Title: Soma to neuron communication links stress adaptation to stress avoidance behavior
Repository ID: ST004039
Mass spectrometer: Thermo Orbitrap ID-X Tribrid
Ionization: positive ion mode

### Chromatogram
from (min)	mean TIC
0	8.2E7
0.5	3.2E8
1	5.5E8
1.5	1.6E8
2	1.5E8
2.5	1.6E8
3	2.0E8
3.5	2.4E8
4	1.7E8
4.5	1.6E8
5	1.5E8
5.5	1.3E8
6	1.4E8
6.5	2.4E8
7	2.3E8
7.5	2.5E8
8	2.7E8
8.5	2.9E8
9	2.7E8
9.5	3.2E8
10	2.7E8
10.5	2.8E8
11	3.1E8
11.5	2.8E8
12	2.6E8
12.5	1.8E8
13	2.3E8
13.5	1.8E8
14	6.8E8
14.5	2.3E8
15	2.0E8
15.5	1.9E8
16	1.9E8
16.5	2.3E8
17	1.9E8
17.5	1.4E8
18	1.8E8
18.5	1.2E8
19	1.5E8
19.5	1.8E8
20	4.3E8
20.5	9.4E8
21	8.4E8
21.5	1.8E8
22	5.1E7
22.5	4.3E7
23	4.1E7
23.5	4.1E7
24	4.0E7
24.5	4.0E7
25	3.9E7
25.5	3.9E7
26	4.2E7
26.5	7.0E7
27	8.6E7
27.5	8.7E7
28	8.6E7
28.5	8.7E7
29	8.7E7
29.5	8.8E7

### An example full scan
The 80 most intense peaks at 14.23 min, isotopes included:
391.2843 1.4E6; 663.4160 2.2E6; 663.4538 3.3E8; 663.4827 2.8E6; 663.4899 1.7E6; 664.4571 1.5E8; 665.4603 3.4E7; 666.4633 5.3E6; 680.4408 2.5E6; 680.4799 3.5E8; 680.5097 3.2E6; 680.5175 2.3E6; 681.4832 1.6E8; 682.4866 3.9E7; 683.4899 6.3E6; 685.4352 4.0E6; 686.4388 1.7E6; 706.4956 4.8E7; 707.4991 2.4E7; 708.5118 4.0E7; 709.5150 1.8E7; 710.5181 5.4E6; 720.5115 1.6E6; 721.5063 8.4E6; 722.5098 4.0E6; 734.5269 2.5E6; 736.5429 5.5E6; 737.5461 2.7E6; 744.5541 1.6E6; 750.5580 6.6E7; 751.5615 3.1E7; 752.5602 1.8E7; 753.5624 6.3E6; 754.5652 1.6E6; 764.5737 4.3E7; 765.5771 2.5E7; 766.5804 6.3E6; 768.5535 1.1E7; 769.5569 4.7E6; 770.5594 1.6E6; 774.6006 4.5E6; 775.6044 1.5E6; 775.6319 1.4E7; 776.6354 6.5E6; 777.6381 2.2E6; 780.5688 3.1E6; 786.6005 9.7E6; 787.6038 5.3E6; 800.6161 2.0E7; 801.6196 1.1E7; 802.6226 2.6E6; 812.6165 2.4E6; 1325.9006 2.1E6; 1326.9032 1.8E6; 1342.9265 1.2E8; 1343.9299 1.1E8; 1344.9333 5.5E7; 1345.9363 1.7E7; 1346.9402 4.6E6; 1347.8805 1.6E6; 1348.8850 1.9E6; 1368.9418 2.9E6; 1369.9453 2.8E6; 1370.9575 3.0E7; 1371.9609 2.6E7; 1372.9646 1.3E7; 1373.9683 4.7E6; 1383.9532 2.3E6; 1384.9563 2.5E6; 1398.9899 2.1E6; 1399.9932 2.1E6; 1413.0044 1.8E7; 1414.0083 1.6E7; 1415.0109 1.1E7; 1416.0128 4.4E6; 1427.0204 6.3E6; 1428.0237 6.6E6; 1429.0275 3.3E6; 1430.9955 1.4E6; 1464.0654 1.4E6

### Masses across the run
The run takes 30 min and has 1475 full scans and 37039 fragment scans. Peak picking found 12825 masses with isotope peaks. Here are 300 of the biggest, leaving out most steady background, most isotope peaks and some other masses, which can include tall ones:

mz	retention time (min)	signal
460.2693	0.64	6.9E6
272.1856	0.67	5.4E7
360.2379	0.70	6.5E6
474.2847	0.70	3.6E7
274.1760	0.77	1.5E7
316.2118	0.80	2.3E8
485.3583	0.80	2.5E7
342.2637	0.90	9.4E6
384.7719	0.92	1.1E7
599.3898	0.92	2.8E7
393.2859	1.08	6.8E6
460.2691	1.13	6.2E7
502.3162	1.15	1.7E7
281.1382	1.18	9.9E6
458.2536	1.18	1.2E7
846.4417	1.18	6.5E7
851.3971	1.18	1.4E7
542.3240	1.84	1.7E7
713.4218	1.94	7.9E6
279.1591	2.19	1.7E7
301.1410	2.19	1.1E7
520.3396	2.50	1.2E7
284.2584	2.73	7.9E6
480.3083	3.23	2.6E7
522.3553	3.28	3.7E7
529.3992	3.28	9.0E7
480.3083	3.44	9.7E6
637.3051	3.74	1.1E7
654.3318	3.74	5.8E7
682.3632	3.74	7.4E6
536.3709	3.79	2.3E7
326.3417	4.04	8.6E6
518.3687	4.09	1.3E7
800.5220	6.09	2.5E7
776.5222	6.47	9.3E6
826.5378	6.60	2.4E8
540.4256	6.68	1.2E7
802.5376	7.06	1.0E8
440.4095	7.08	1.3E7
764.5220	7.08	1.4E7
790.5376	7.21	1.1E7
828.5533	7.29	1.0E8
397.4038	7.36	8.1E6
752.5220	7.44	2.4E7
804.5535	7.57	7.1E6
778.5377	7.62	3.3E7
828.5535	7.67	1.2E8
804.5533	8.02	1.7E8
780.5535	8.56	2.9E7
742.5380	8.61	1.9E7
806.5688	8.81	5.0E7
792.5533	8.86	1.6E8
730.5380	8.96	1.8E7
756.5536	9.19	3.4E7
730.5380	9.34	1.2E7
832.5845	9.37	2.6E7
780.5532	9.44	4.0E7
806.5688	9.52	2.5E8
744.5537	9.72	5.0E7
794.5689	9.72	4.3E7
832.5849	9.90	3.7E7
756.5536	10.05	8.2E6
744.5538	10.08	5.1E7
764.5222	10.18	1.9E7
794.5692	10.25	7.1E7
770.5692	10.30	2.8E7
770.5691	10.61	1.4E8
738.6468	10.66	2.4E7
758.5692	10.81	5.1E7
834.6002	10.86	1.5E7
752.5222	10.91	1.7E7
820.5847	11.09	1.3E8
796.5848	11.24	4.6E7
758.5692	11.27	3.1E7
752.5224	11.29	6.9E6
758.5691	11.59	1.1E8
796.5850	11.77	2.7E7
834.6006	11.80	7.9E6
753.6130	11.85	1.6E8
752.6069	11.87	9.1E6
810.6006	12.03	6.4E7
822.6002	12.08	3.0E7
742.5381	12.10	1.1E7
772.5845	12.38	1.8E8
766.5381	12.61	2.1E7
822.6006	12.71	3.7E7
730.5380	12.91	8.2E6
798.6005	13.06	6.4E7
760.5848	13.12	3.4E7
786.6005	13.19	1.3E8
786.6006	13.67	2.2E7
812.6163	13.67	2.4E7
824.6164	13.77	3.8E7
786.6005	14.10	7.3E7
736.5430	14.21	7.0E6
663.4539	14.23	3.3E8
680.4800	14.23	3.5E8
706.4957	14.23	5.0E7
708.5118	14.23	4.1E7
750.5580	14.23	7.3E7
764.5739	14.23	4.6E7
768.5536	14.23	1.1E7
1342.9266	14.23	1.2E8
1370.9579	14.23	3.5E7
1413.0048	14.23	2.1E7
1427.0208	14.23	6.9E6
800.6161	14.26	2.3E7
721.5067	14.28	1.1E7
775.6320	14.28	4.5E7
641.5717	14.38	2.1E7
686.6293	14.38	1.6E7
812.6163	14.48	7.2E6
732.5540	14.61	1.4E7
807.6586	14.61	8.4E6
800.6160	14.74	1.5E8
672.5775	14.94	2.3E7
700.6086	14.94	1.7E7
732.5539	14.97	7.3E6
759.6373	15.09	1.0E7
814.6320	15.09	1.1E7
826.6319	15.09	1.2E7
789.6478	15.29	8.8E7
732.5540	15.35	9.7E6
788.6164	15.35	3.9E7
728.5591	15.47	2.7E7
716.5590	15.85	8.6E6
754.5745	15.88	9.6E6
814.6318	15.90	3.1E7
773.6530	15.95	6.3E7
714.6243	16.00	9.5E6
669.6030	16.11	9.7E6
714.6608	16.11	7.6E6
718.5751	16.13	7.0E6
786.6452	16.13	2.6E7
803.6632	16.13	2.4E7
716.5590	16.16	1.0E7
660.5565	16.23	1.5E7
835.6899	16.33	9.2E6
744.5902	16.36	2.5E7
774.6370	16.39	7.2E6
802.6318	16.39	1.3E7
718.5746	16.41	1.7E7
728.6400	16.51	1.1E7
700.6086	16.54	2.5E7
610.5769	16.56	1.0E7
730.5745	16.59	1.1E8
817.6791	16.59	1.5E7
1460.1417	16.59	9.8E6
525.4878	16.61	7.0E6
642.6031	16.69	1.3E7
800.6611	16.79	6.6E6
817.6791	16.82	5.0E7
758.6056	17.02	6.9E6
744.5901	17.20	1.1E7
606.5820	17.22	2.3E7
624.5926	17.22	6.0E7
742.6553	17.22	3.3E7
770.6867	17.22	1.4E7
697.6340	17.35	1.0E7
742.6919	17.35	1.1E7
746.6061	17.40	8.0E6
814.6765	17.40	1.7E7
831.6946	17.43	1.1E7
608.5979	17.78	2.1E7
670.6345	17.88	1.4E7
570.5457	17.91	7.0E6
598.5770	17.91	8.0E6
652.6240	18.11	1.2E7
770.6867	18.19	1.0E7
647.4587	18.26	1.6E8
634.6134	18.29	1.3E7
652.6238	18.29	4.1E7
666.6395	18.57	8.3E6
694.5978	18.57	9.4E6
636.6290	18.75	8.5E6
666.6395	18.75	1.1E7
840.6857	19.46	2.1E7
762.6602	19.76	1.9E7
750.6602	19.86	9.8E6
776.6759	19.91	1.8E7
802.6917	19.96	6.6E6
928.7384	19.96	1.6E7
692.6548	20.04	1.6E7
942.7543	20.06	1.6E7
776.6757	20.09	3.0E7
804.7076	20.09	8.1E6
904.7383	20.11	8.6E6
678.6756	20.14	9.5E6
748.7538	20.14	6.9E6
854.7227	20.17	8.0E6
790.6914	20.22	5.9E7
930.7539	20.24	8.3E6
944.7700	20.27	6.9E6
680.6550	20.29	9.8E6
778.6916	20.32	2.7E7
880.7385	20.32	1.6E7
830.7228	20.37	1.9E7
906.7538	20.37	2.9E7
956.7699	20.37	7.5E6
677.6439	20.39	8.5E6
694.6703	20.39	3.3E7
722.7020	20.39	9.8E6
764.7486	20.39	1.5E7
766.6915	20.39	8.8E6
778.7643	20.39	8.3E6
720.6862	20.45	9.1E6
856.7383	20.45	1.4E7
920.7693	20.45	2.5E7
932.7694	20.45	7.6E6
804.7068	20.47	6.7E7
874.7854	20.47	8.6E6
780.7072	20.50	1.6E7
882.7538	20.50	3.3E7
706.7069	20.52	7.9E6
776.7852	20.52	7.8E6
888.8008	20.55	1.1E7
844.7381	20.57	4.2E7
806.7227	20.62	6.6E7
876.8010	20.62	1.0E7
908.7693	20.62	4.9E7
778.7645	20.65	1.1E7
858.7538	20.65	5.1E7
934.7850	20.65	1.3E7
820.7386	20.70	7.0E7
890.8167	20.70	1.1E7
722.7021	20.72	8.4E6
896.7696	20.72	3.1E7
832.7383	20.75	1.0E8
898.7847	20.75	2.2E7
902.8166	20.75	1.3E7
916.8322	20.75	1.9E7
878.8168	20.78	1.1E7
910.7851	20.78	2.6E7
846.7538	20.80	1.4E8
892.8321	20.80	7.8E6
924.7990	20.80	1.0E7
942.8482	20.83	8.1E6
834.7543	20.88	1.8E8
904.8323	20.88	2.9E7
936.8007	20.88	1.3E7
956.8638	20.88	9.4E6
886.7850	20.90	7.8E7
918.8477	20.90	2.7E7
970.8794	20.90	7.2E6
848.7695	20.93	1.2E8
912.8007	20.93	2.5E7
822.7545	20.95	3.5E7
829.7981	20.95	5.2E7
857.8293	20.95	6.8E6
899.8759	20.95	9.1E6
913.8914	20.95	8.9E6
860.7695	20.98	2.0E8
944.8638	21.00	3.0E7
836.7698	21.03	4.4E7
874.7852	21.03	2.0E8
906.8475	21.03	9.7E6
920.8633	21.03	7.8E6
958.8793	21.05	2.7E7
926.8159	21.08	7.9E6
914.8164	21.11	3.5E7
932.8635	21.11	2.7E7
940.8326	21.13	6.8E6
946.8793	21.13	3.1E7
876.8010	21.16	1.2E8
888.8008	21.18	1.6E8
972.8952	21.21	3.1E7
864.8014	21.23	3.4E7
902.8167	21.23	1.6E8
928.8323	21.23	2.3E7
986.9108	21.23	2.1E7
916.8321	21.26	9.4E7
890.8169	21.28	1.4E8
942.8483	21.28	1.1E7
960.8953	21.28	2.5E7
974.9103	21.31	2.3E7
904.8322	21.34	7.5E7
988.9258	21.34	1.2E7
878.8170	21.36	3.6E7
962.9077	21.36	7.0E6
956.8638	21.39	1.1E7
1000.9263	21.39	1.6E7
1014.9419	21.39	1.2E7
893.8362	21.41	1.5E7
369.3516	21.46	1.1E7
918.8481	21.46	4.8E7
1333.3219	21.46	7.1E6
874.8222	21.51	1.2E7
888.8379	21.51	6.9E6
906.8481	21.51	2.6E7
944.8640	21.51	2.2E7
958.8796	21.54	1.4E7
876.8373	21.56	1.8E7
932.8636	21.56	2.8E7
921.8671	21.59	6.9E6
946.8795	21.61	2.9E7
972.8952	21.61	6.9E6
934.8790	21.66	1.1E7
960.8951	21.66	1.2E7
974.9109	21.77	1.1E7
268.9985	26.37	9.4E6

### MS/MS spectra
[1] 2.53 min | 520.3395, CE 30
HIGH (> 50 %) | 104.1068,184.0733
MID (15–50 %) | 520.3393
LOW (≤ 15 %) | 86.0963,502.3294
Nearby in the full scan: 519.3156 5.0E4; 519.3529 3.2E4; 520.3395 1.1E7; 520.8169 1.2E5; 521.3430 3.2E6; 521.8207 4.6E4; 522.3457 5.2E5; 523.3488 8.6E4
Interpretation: LPC 18:2, C26H50NO7P, [M+H]+; lysophosphatidylcholine by its class-specific fragments.
Annotated peaks:
86.0963: C5H12N+
104.1068: C5H14NO+
184.0733: C5H15NO4P+
502.3294: C26H49NO6P+ (loss of H2O)
520.3393: C26H51NO7P+ precursor

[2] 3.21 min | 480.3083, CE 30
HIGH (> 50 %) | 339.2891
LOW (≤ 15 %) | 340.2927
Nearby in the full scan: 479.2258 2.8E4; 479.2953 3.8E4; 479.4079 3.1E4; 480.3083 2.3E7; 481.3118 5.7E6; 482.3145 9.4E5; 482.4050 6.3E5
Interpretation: [M+H]+ of LPE 18:1, C23H46NO7P (rule-based lipid annotation). Double-bond position and branching are not determined.
Annotated peaks:
339.2891: C21H39O3+ (loss of C2H8NO4P)

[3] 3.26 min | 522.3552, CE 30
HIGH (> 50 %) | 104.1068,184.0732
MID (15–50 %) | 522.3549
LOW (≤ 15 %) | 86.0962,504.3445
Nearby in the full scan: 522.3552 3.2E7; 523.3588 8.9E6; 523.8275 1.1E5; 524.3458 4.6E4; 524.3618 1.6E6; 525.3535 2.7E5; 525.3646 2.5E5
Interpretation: [M+H]+ of LPC 18:1, C26H52NO7P (rule-based lipid annotation). Double-bond position and branching are not determined.
Annotated peaks:
86.0962: C5H12N+
104.1068: C5H14NO+
184.0732: C5H15NO4P+
504.3445: C26H51NO6P+ (loss of H2O)
522.3549: C26H53NO7P+ precursor

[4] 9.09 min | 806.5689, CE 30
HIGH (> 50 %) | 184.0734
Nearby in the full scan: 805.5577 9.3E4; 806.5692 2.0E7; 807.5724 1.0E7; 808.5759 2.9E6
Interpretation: Lipid PC 38:6 (C46H80NO8P, [M+H]+); chains and positions are not fixed.
Annotated peaks:
184.0734: C5H15NO4P+

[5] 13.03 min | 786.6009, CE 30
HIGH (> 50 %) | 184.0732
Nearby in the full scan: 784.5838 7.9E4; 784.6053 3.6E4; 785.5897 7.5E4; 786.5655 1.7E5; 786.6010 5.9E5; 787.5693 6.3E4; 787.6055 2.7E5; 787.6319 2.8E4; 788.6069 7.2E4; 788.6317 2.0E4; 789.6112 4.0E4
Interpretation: Fragments are those of a phosphatidylcholine. Mass fits PC 36:2, C44H84NO8P, as [M+H]+.
Annotated peaks:
184.0732: C5H15NO4P+

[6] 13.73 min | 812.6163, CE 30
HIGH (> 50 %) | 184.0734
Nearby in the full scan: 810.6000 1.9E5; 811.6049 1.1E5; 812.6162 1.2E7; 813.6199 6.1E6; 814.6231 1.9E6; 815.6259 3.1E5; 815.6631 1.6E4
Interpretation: Lipid PC 38:3 (C46H86NO8P, [M+H]+); chains and positions are not fixed.
Annotated peaks:
184.0734: C5H15NO4P+

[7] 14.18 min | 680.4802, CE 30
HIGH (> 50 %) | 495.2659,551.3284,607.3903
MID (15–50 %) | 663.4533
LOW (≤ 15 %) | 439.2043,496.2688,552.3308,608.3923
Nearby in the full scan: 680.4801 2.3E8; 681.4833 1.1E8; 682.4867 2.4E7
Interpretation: [M+NH4]+ of C42H63O4P, probably Tris(2,4-di-tert-butylphenyl)phosphate, CC(C)(C)c1ccc(OP(=O)(Oc2ccc(C(C)(C)C)cc2C(C)(C)C)Oc2ccc(C(C)(C)C)cc2C(C)(C)C)c(C(C)(C)C)c1. Likely class: Organic phosphoric acids and derivatives.
Structure candidates for C42H63O4P [M+NH4]+, most likely first:
Tris(2,4-di-tert-butylphenyl)phosphate, CC(C)(C)c1ccc(OP(=O)(Oc2ccc(C(C)(C)C)cc2C(C)(C)C)Oc2ccc(C(C)(C)C)cc2C(C)(C)C)c(C(C)(C)C)c1 0.80
other 0.20
Annotated peaks:
495.2659: C30H40O4P+ (loss of C12H27N)
551.3284: C34H48O4P+ (loss of C8H19N)
607.3903: C38H56O4P+ (loss of C4H11N)
663.4533: C42H64O4P+ (loss of NH3)

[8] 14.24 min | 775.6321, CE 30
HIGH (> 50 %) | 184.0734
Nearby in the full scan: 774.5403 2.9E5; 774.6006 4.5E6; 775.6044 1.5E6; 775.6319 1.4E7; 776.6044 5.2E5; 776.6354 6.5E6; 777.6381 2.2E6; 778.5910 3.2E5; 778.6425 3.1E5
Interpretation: Probably SM 38:1;O3, C43H88N2O7P, as [M]+.
Annotated peaks:
184.0734: C5H15NO4P+

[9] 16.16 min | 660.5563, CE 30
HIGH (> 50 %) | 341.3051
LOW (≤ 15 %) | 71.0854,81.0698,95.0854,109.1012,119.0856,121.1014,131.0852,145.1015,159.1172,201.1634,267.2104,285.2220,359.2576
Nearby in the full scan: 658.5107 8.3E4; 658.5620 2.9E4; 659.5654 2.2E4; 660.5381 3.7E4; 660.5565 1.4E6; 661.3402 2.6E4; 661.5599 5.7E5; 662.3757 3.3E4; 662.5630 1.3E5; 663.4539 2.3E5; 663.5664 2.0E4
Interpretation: Lipid: DG 18:0_20:5 (C41H70O5, [M+NH4]+). Double-bond positions are not determined.
Annotated peaks:
71.0854: C5H11+
81.0698: C6H9+
95.0854: C7H11+
109.1012: C8H13+
119.0856: C9H11+
121.1014: C9H13+
131.0852: C10H11+
145.1015: C11H13+
159.1172: C12H15+
201.1634: C15H21+
267.2104: C20H27+
341.3051: C21H41O3+
359.2576: C23H35O3+

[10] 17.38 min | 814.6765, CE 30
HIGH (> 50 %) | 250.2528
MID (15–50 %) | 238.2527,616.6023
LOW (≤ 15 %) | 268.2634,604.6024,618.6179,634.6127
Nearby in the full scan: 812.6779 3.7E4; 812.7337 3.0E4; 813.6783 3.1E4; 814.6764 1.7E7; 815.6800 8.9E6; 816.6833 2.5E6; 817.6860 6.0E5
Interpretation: Lipid HexCer 41:1;O3 (C47H91NO9, [M+H]+); chains and positions are not fixed.
Annotated peaks:
238.2527: C16H32N+
250.2528: C17H32N+
268.2634: C17H34NO+
604.6024: C40H78NO2+
616.6023: C41H78NO2+ (loss of C6H14O7)
618.6179: C41H80NO2+ (loss of C6H12O7)
634.6127: C41H80NO3+ (loss of C6H12O6)

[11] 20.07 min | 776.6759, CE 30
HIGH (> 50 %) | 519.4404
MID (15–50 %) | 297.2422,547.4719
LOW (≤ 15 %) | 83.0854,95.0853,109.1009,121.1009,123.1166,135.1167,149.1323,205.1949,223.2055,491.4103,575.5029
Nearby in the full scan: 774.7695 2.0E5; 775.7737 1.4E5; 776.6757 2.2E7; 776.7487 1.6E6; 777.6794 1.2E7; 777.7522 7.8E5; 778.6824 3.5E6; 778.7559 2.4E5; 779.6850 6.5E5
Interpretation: Lipid: TG 45:3 (C48H86O6, [M+NH4]+).
Annotated peaks:
83.0854: C6H11+
95.0853: C7H11+
109.1009: C8H13+
121.1009: C9H13+
123.1166: C9H15+
135.1167: C10H15+
149.1323: C11H17+
205.1949: C15H25+
223.2055: C15H27O+
297.2422: C18H33O3+
519.4404: C33H59O4+
547.4719: C35H63O4+
575.5029: C37H67O4+

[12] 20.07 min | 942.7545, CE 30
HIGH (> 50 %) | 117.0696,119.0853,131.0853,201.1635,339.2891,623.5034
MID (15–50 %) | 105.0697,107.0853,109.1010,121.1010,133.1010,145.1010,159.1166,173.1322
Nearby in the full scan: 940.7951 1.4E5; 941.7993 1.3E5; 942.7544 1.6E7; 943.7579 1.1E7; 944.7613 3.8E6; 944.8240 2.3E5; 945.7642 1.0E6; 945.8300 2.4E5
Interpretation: Level 3: TG 58:11 | C61H96O6 | [M+NH4]+.
Annotated peaks:
105.0697: C8H9+
107.0853: C8H11+
109.1010: C8H13+
117.0696: C9H9+
119.0853: C9H11+
121.1010: C9H13+
131.0853: C10H11+
133.1010: C10H13+
145.1010: C11H13+
159.1166: C12H15+
173.1322: C13H17+
201.1635: C15H21+
339.2891: C21H39O3+
623.5034: C41H67O4+

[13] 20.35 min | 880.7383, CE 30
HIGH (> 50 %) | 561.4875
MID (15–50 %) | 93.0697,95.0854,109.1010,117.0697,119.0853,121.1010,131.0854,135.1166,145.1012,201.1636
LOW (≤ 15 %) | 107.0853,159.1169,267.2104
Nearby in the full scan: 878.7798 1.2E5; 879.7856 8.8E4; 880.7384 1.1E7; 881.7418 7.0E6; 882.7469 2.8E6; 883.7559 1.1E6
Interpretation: triacylglycerol; TG 53:7; C56H94O6; [M+NH4]+. Only the total of carbons and double bonds is known.
Annotated peaks:
93.0697: C7H9+
95.0854: C7H11+
107.0853: C8H11+
109.1010: C8H13+
117.0697: C9H9+
119.0853: C9H11+
121.1010: C9H13+
131.0854: C10H11+
135.1166: C10H15+
145.1012: C11H13+
159.1169: C12H15+
201.1636: C15H21+
267.2104: C20H27+
561.4875: C36H65O4+

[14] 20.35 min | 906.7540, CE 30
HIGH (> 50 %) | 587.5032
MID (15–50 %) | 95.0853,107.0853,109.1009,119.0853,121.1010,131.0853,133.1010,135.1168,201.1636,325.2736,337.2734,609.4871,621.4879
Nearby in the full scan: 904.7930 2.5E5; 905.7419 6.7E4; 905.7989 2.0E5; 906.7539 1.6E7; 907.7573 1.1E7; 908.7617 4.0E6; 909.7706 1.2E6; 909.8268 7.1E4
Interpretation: [M+NH4]+ of TG 55:8, C58H96O6 (rule-based lipid annotation).
Annotated peaks:
95.0853: C7H11+
107.0853: C8H11+
109.1009: C8H13+
119.0853: C9H11+
121.1010: C9H13+
131.0853: C10H11+
133.1010: C10H13+
135.1168: C10H15+
201.1636: C15H21+
325.2736: C20H37O3+
337.2734: C21H37O3+
587.5032: C38H67O4+
609.4871: C40H65O4+
621.4879: C41H65O4+

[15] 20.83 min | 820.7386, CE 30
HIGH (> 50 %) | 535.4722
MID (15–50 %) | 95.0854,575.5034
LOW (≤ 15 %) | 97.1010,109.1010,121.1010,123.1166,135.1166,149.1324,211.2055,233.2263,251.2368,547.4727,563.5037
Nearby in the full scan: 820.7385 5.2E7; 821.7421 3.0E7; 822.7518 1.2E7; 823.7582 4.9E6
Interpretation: Lipid: TG 48:2 (C51H94O6, [M+NH4]+). Sum composition; the individual chains are not resolved.
Annotated peaks:
95.0854: C7H11+
97.1010: C7H13+
109.1010: C8H13+
121.1010: C9H13+
123.1166: C9H15+
135.1166: C10H15+
149.1324: C11H17+
211.2055: C14H27O+
233.2263: C17H29+
251.2368: C17H31O+
535.4722: C34H63O4+
547.4727: C35H63O4+
563.5037: C36H67O4+
575.5034: C37H67O4+

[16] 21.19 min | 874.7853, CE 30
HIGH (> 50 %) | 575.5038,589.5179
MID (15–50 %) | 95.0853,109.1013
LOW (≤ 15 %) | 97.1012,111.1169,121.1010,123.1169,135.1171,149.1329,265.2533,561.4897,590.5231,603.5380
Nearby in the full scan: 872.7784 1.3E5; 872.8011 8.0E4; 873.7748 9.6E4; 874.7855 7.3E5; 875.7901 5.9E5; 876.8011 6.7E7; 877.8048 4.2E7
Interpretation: [M+NH4]+ of TG 52:3, C55H100O6 (rule-based lipid annotation).
Annotated peaks:
95.0853: C7H11+
97.1012: C7H13+
109.1013: C8H13+
111.1169: C8H15+
121.1010: C9H13+
123.1169: C9H15+
135.1171: C10H15+
149.1329: C11H17+
575.5038: C37H67O4+
589.5179: C38H69O4+

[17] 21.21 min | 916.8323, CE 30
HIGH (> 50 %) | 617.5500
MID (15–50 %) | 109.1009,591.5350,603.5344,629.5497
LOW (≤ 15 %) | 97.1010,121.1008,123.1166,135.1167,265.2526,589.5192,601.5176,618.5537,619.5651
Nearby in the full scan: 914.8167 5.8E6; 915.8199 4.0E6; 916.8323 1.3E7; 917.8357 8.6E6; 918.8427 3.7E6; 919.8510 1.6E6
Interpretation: [M+NH4]+ of TG 55:3, C58H106O6 (rule-based lipid annotation). Sum composition; the individual chains are not resolved.
Annotated peaks:
97.1010: C7H13+
109.1009: C8H13+
121.1008: C9H13+
123.1166: C9H15+
135.1167: C10H15+
265.2526: C18H33O+
589.5192: C38H69O4+
591.5350: C38H71O4+
601.5176: C39H69O4+
603.5344: C39H71O4+
617.5500: C40H73O4+
619.5651: C40H75O4+
629.5497: C41H73O4+

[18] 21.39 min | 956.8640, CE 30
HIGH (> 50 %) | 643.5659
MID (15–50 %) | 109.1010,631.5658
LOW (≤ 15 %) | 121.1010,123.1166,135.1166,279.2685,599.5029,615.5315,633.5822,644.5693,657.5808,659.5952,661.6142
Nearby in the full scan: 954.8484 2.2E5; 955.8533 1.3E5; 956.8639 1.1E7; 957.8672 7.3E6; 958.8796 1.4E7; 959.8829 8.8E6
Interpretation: triacylglycerol; TG 58:4; C61H110O6; [M+NH4]+. Only the total of carbons and double bonds is known.
Annotated peaks:
109.1010: C8H13+
121.1010: C9H13+
123.1166: C9H15+
135.1166: C10H15+
279.2685: C19H35O+
599.5029: C39H67O4+
631.5658: C41H75O4+
633.5822: C41H77O4+
643.5659: C42H75O4+
657.5808: C43H77O4+
659.5952: C43H79O4+

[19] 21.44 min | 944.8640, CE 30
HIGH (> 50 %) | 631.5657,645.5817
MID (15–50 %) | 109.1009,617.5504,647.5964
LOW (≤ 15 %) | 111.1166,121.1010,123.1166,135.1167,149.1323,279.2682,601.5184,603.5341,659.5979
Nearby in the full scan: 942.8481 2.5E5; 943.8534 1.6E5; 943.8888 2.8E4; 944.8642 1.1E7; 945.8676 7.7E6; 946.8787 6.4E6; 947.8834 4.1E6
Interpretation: Lipid: TG 57:3 (C60H110O6, [M+NH4]+). Sum composition; the individual chains are not resolved.
Annotated peaks:
109.1009: C8H13+
111.1166: C8H15+
121.1010: C9H13+
123.1166: C9H15+
135.1167: C10H15+
149.1323: C11H17+
279.2682: C19H35O+
601.5184: C39H69O4+
603.5341: C39H71O4+
617.5504: C40H73O4+
631.5657: C41H75O4+
645.5817: C42H77O4+
647.5964: C42H79O4+
659.5979: C43H79O4+

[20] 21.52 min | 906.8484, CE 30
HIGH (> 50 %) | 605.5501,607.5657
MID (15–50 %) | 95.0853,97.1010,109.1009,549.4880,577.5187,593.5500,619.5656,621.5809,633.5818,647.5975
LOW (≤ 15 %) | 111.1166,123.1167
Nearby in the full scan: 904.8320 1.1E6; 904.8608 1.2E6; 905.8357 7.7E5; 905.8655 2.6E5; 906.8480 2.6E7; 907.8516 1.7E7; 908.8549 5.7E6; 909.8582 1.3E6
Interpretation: Level 3: TG 54:1 | C57H108O6 | [M+NH4]+. Only the total of carbons and double bonds is known.
Annotated peaks:
95.0853: C7H11+
97.1010: C7H13+
109.1009: C8H13+
111.1166: C8H15+
123.1167: C9H15+
549.4880: C35H65O4+
577.5187: C37H69O4+
593.5500: C38H73O4+
605.5501: C39H73O4+
607.5657: C39H75O4+
619.5656: C40H75O4+
621.5809: C40H77O4+
633.5818: C41H77O4+
647.5975: C42H79O4+

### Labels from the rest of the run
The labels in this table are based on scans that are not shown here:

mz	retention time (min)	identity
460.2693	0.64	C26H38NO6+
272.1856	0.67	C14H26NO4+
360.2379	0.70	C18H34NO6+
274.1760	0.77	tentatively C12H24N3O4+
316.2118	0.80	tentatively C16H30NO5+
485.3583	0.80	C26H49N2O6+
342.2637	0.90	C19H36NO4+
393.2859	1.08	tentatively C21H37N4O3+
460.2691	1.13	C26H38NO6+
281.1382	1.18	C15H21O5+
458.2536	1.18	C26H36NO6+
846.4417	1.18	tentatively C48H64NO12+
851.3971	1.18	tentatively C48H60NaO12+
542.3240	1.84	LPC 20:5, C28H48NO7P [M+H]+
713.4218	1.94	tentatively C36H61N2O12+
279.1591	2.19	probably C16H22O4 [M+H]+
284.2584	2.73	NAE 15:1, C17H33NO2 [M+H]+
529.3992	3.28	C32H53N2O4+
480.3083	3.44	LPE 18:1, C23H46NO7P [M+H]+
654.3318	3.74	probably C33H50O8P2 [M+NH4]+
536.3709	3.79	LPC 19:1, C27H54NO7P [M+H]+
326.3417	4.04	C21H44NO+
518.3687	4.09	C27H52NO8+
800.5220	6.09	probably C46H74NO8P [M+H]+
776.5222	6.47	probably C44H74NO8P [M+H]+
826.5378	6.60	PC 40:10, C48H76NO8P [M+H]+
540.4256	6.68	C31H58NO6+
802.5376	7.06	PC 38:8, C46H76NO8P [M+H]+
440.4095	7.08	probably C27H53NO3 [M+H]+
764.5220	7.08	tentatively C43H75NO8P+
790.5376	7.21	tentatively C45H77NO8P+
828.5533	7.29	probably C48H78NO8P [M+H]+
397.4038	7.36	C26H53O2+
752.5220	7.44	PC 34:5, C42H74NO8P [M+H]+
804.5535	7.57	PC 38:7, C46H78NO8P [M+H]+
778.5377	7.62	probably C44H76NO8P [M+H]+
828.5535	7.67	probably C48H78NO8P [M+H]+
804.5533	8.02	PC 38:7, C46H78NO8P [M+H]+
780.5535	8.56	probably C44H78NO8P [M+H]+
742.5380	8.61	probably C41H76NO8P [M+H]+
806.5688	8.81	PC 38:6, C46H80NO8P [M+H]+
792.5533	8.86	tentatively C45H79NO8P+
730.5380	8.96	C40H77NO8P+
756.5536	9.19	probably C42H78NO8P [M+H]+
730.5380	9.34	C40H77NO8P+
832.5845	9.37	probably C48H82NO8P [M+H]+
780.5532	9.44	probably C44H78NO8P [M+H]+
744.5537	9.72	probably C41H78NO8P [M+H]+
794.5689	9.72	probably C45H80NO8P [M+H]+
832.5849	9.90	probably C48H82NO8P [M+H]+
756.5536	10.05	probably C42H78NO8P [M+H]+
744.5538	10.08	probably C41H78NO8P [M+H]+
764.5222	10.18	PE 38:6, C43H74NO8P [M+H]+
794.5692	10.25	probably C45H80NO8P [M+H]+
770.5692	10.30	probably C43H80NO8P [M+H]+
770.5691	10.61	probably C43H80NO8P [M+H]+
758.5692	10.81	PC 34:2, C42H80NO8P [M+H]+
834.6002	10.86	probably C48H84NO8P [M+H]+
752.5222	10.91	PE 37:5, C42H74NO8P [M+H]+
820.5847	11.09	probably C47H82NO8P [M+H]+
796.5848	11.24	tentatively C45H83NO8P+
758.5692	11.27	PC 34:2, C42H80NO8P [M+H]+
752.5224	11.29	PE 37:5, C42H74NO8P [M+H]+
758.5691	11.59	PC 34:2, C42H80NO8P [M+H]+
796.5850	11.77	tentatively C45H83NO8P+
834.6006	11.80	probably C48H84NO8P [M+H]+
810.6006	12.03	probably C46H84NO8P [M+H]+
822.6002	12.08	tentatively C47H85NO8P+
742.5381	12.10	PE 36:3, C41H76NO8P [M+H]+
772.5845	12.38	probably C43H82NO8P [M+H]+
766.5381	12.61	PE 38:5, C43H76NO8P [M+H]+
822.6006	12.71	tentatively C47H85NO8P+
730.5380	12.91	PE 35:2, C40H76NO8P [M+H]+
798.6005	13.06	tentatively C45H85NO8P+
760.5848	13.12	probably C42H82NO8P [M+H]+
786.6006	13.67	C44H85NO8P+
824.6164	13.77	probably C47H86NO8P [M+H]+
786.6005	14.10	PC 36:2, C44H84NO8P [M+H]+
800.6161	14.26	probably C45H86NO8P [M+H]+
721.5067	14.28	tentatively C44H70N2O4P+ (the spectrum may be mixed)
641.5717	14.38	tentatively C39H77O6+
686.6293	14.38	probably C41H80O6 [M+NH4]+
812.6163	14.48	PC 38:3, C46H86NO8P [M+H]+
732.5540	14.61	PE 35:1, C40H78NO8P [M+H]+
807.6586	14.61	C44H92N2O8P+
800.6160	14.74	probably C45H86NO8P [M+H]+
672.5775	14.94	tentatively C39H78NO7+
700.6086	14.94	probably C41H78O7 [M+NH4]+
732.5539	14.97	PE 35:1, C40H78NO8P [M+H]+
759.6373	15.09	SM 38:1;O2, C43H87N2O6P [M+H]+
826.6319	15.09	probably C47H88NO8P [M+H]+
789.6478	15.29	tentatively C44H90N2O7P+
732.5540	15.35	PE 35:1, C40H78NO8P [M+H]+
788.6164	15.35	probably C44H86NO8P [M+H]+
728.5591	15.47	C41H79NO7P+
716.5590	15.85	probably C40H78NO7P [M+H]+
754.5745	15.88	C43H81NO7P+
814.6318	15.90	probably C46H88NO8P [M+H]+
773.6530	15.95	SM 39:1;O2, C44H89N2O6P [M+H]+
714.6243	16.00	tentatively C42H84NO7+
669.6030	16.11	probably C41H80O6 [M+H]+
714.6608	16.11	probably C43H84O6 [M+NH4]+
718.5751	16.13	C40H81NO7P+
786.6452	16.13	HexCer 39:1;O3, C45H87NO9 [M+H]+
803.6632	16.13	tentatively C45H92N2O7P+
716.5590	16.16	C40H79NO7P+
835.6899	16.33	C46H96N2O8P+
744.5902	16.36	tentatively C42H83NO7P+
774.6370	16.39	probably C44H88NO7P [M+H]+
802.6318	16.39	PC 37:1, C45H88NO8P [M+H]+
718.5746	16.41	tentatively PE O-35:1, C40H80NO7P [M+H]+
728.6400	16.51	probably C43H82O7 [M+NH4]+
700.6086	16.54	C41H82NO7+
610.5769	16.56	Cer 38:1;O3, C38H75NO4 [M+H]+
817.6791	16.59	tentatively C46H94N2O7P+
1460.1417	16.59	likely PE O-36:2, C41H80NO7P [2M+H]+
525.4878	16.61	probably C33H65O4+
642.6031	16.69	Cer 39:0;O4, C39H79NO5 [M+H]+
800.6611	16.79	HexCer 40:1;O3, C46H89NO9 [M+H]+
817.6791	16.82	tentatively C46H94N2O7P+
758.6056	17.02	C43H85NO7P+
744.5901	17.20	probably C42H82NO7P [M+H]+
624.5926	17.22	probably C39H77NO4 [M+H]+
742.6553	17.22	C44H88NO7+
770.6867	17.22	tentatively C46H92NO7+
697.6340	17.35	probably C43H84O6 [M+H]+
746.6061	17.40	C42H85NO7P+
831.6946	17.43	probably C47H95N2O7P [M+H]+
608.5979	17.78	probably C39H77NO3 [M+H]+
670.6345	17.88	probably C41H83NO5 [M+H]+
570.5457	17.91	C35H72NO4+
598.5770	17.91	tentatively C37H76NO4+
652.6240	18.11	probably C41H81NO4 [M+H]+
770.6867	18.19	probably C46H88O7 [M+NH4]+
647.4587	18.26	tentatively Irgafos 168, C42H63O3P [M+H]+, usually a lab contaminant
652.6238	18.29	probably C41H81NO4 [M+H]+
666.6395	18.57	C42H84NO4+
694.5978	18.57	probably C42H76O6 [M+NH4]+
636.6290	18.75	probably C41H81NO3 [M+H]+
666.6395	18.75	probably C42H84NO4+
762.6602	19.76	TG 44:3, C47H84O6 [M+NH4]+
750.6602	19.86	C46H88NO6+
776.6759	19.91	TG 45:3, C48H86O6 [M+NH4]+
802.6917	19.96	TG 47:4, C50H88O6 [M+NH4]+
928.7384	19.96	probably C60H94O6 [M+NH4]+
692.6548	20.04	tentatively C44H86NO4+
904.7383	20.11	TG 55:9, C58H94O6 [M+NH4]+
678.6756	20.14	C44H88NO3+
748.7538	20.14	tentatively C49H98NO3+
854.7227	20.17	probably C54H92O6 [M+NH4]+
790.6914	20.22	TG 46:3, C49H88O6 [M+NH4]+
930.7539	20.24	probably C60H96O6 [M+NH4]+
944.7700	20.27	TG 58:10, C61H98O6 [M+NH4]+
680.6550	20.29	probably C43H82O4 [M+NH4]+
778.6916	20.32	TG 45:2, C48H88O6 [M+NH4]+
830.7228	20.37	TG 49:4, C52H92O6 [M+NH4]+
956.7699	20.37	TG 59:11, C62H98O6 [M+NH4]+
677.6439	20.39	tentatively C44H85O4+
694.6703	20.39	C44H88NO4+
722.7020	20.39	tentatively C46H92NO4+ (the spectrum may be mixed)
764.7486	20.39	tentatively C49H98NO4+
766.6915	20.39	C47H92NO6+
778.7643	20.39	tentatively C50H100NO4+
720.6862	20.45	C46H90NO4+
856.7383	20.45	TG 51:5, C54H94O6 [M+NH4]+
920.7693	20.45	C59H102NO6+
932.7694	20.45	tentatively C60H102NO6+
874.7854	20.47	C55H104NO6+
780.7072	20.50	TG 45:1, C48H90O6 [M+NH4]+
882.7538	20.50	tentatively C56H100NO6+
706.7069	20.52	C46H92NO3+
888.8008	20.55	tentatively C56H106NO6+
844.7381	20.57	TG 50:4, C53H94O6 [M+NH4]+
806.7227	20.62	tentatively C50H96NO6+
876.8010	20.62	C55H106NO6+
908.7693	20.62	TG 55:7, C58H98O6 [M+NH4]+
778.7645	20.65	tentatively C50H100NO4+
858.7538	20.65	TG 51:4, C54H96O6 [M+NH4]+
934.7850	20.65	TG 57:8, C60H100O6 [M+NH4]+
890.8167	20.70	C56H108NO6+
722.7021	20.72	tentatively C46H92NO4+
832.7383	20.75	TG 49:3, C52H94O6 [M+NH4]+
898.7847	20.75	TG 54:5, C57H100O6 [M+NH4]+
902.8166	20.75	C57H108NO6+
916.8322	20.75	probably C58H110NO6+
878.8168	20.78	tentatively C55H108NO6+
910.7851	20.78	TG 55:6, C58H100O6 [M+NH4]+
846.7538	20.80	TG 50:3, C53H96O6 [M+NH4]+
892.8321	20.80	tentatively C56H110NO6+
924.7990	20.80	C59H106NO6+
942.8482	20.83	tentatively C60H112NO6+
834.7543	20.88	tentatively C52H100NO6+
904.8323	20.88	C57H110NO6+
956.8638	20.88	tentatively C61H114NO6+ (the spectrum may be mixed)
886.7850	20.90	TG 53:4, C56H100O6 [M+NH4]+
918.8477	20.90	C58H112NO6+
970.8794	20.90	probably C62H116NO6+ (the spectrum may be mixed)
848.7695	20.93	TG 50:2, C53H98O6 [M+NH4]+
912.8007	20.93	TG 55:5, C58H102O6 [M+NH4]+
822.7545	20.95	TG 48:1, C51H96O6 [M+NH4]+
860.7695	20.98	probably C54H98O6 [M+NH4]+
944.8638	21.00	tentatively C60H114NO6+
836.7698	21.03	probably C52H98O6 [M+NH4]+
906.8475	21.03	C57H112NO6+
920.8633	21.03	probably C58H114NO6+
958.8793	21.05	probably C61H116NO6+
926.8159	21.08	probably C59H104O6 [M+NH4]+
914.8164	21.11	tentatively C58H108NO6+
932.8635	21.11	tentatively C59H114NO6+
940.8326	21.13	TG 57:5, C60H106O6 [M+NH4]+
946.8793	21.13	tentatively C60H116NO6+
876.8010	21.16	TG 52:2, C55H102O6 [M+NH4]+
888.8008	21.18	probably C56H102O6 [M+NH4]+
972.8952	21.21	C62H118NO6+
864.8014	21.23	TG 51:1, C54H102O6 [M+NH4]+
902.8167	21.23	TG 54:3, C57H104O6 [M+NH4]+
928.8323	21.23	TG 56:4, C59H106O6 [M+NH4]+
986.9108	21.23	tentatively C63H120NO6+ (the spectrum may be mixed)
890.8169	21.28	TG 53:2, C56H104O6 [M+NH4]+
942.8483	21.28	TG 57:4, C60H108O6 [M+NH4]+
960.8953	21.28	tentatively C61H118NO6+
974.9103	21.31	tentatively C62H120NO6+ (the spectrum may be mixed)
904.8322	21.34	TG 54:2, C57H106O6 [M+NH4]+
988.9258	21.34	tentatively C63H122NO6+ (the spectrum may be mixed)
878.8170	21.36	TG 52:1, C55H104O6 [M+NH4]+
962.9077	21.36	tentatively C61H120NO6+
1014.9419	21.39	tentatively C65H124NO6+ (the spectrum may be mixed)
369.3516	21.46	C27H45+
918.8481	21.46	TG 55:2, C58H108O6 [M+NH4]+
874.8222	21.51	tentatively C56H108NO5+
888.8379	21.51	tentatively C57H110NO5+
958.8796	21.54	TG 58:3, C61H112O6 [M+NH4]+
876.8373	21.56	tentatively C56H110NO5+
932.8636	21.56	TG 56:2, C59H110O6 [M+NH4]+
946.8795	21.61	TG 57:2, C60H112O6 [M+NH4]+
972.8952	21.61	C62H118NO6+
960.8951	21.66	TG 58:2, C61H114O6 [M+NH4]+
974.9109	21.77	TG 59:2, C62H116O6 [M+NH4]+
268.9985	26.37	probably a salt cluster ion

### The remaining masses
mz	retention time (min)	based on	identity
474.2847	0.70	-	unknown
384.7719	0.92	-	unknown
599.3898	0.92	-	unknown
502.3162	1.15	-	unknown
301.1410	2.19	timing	probably [M+Na]+ of the molecule that gives 279.1591 (C16H22O4)
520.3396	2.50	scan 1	LPC 18:2, C26H50NO7P [M+H]+
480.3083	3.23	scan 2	LPE 18:1, C23H46NO7P [M+H]+
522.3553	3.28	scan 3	LPC 18:1, C26H52NO7P [M+H]+
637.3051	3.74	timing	probably [M+H]+ of the molecule that gives 654.3318 (C33H50O8P2)
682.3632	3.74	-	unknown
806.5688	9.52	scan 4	PC 38:6, C46H80NO8P [M+H]+
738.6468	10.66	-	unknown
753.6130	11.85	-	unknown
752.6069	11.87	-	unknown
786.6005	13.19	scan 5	PC 36:2, C44H84NO8P [M+H]+
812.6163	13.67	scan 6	PC 38:3, C46H86NO8P [M+H]+
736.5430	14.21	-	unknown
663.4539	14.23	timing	probably [M+H]+ of the molecule that gives 680.4800 (likely Tris(2,4-di-tert-butylphenyl)phosphate), usually a lab contaminant
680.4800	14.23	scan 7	likely Tris(2,4-di-tert-butylphenyl)phosphate, C42H63O4P [M+NH4]+, usually a lab contaminant
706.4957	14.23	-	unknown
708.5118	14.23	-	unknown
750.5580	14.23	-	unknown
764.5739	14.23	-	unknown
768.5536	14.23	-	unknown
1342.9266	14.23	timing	probably [2M+NH4]+ of the molecule that gives 680.4800 (likely Tris(2,4-di-tert-butylphenyl)phosphate), usually a lab contaminant
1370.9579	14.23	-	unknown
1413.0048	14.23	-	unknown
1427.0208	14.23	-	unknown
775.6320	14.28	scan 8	likely SM 38:1;O3, C43H88N2O7P [M]+
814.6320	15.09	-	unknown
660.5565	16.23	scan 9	DG 18:0_20:5, C41H70O5 [M+NH4]+
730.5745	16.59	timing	probably [M+H]+ of the molecule that gives 1460.1417 (likely PE O-36:2)
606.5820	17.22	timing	probably [M+H-H2O]+ of the molecule that gives 624.5926 (C39H77NO4)
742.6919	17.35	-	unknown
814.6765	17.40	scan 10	HexCer 41:1;O3, C47H91NO9 [M+H]+
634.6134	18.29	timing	probably [M+H-H2O]+ of the molecule that gives 652.6238 (C41H81NO4)
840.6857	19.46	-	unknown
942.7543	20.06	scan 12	TG 58:11, C61H96O6 [M+NH4]+
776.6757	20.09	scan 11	TG 45:3, C48H86O6 [M+NH4]+
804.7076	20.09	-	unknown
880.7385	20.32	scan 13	TG 53:7, C56H94O6 [M+NH4]+
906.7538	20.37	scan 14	TG 55:8, C58H96O6 [M+NH4]+
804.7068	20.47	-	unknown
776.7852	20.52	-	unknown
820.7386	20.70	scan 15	TG 48:2, C51H94O6 [M+NH4]+
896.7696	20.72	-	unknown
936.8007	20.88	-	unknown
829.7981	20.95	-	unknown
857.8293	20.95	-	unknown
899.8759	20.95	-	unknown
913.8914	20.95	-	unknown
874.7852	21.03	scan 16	TG 52:3, C55H100O6 [M+NH4]+
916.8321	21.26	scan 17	TG 55:3, C58H106O6 [M+NH4]+
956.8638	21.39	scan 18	TG 58:4, C61H110O6 [M+NH4]+
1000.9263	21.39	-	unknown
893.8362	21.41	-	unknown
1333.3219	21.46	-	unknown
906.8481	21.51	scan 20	TG 54:1, C57H108O6 [M+NH4]+
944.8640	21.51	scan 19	TG 57:3, C60H110O6 [M+NH4]+
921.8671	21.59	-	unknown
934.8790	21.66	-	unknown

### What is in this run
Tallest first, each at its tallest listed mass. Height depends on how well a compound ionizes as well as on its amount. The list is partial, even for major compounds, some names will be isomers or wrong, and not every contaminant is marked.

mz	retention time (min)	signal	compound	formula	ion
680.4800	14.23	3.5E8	likely Tris(2,4-di-tert-butylphenyl)phosphate, usually a lab contaminant	C42H63O4P	[M+NH4]+
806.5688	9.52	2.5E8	PC 38:6	C46H80NO8P	[M+H]+
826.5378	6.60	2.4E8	PC 40:10	C48H76NO8P	[M+H]+
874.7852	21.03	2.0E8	TG 52:3	C55H100O6	[M+NH4]+
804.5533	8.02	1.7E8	PC 38:7	C46H78NO8P	[M+H]+
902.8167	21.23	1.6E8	TG 54:3	C57H104O6	[M+NH4]+
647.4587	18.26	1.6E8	tentatively Irgafos 168, usually a lab contaminant	C42H63O3P	[M+H]+
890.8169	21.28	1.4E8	TG 53:2	C56H104O6	[M+NH4]+
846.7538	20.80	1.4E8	TG 50:3	C53H96O6	[M+NH4]+
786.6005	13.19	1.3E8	PC 36:2	C44H84NO8P	[M+H]+
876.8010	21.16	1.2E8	TG 52:2	C55H102O6	[M+NH4]+
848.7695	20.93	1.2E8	TG 50:2	C53H98O6	[M+NH4]+
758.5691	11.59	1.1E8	PC 34:2	C42H80NO8P	[M+H]+
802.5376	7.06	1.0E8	PC 38:8	C46H76NO8P	[M+H]+
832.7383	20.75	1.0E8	TG 49:3	C52H94O6	[M+NH4]+
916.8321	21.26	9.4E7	TG 55:3	C58H106O6	[M+NH4]+
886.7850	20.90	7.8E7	TG 53:4	C56H100O6	[M+NH4]+
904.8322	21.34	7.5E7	TG 54:2	C57H106O6	[M+NH4]+
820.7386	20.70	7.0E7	TG 48:2	C51H94O6	[M+NH4]+
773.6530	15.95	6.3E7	SM 39:1;O2	C44H89N2O6P	[M+H]+
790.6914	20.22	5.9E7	TG 46:3	C49H88O6	[M+NH4]+
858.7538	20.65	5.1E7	TG 51:4	C54H96O6	[M+NH4]+
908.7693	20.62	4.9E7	TG 55:7	C58H98O6	[M+NH4]+
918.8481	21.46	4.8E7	TG 55:2	C58H108O6	[M+NH4]+
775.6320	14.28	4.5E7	likely SM 38:1;O3	C43H88N2O7P	[M]+
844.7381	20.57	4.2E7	TG 50:4	C53H94O6	[M+NH4]+
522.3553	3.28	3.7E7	LPC 18:1	C26H52NO7P	[M+H]+
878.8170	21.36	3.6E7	TG 52:1	C55H104O6	[M+NH4]+
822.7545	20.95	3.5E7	TG 48:1	C51H96O6	[M+NH4]+
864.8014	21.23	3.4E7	TG 51:1	C54H102O6	[M+NH4]+
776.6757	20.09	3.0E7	TG 45:3	C48H86O6	[M+NH4]+
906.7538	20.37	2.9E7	TG 55:8	C58H96O6	[M+NH4]+
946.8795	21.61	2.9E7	TG 57:2	C60H112O6	[M+NH4]+
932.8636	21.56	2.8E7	TG 56:2	C59H110O6	[M+NH4]+
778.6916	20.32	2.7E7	TG 45:2	C48H88O6	[M+NH4]+
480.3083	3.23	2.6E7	LPE 18:1	C23H46NO7P	[M+H]+
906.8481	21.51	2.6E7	TG 54:1	C57H108O6	[M+NH4]+
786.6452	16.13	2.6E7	HexCer 39:1;O3	C45H87NO9	[M+H]+
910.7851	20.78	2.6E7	TG 55:6	C58H100O6	[M+NH4]+
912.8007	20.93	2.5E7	TG 55:5	C58H102O6	[M+NH4]+
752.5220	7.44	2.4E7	PC 34:5	C42H74NO8P	[M+H]+
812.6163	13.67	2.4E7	PC 38:3	C46H86NO8P	[M+H]+
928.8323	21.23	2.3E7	TG 56:4	C59H106O6	[M+NH4]+
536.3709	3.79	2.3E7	LPC 19:1	C27H54NO7P	[M+H]+
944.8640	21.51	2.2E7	TG 57:3	C60H110O6	[M+NH4]+
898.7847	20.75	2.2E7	TG 54:5	C57H100O6	[M+NH4]+
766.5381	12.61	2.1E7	PE 38:5	C43H76NO8P	[M+H]+
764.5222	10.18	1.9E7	PE 38:6	C43H74NO8P	[M+H]+
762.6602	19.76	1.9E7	TG 44:3	C47H84O6	[M+NH4]+
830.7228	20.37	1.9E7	TG 49:4	C52H92O6	[M+NH4]+
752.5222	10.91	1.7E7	PE 37:5	C42H74NO8P	[M+H]+
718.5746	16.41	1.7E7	tentatively PE O-35:1	C40H80NO7P	[M+H]+
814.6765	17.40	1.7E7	HexCer 41:1;O3	C47H91NO9	[M+H]+
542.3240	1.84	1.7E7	LPC 20:5	C28H48NO7P	[M+H]+
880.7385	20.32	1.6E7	TG 53:7	C56H94O6	[M+NH4]+
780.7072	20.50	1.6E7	TG 45:1	C48H90O6	[M+NH4]+
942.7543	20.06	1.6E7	TG 58:11	C61H96O6	[M+NH4]+
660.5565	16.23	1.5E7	DG 18:0_20:5	C41H70O5	[M+NH4]+
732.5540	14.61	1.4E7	PE 35:1	C40H78NO8P	[M+H]+
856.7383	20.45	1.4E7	TG 51:5	C54H94O6	[M+NH4]+
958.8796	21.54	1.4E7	TG 58:3	C61H112O6	[M+NH4]+
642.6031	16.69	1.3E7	Cer 39:0;O4	C39H79NO5	[M+H]+
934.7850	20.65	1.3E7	TG 57:8	C60H100O6	[M+NH4]+
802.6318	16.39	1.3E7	PC 37:1	C45H88NO8P	[M+H]+
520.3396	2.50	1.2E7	LPC 18:2	C26H50NO7P	[M+H]+
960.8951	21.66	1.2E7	TG 58:2	C61H114O6	[M+NH4]+
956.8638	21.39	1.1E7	TG 58:4	C61H110O6	[M+NH4]+
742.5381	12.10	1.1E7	PE 36:3	C41H76NO8P	[M+H]+
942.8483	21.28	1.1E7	TG 57:4	C60H108O6	[M+NH4]+
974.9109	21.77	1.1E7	TG 59:2	C62H116O6	[M+NH4]+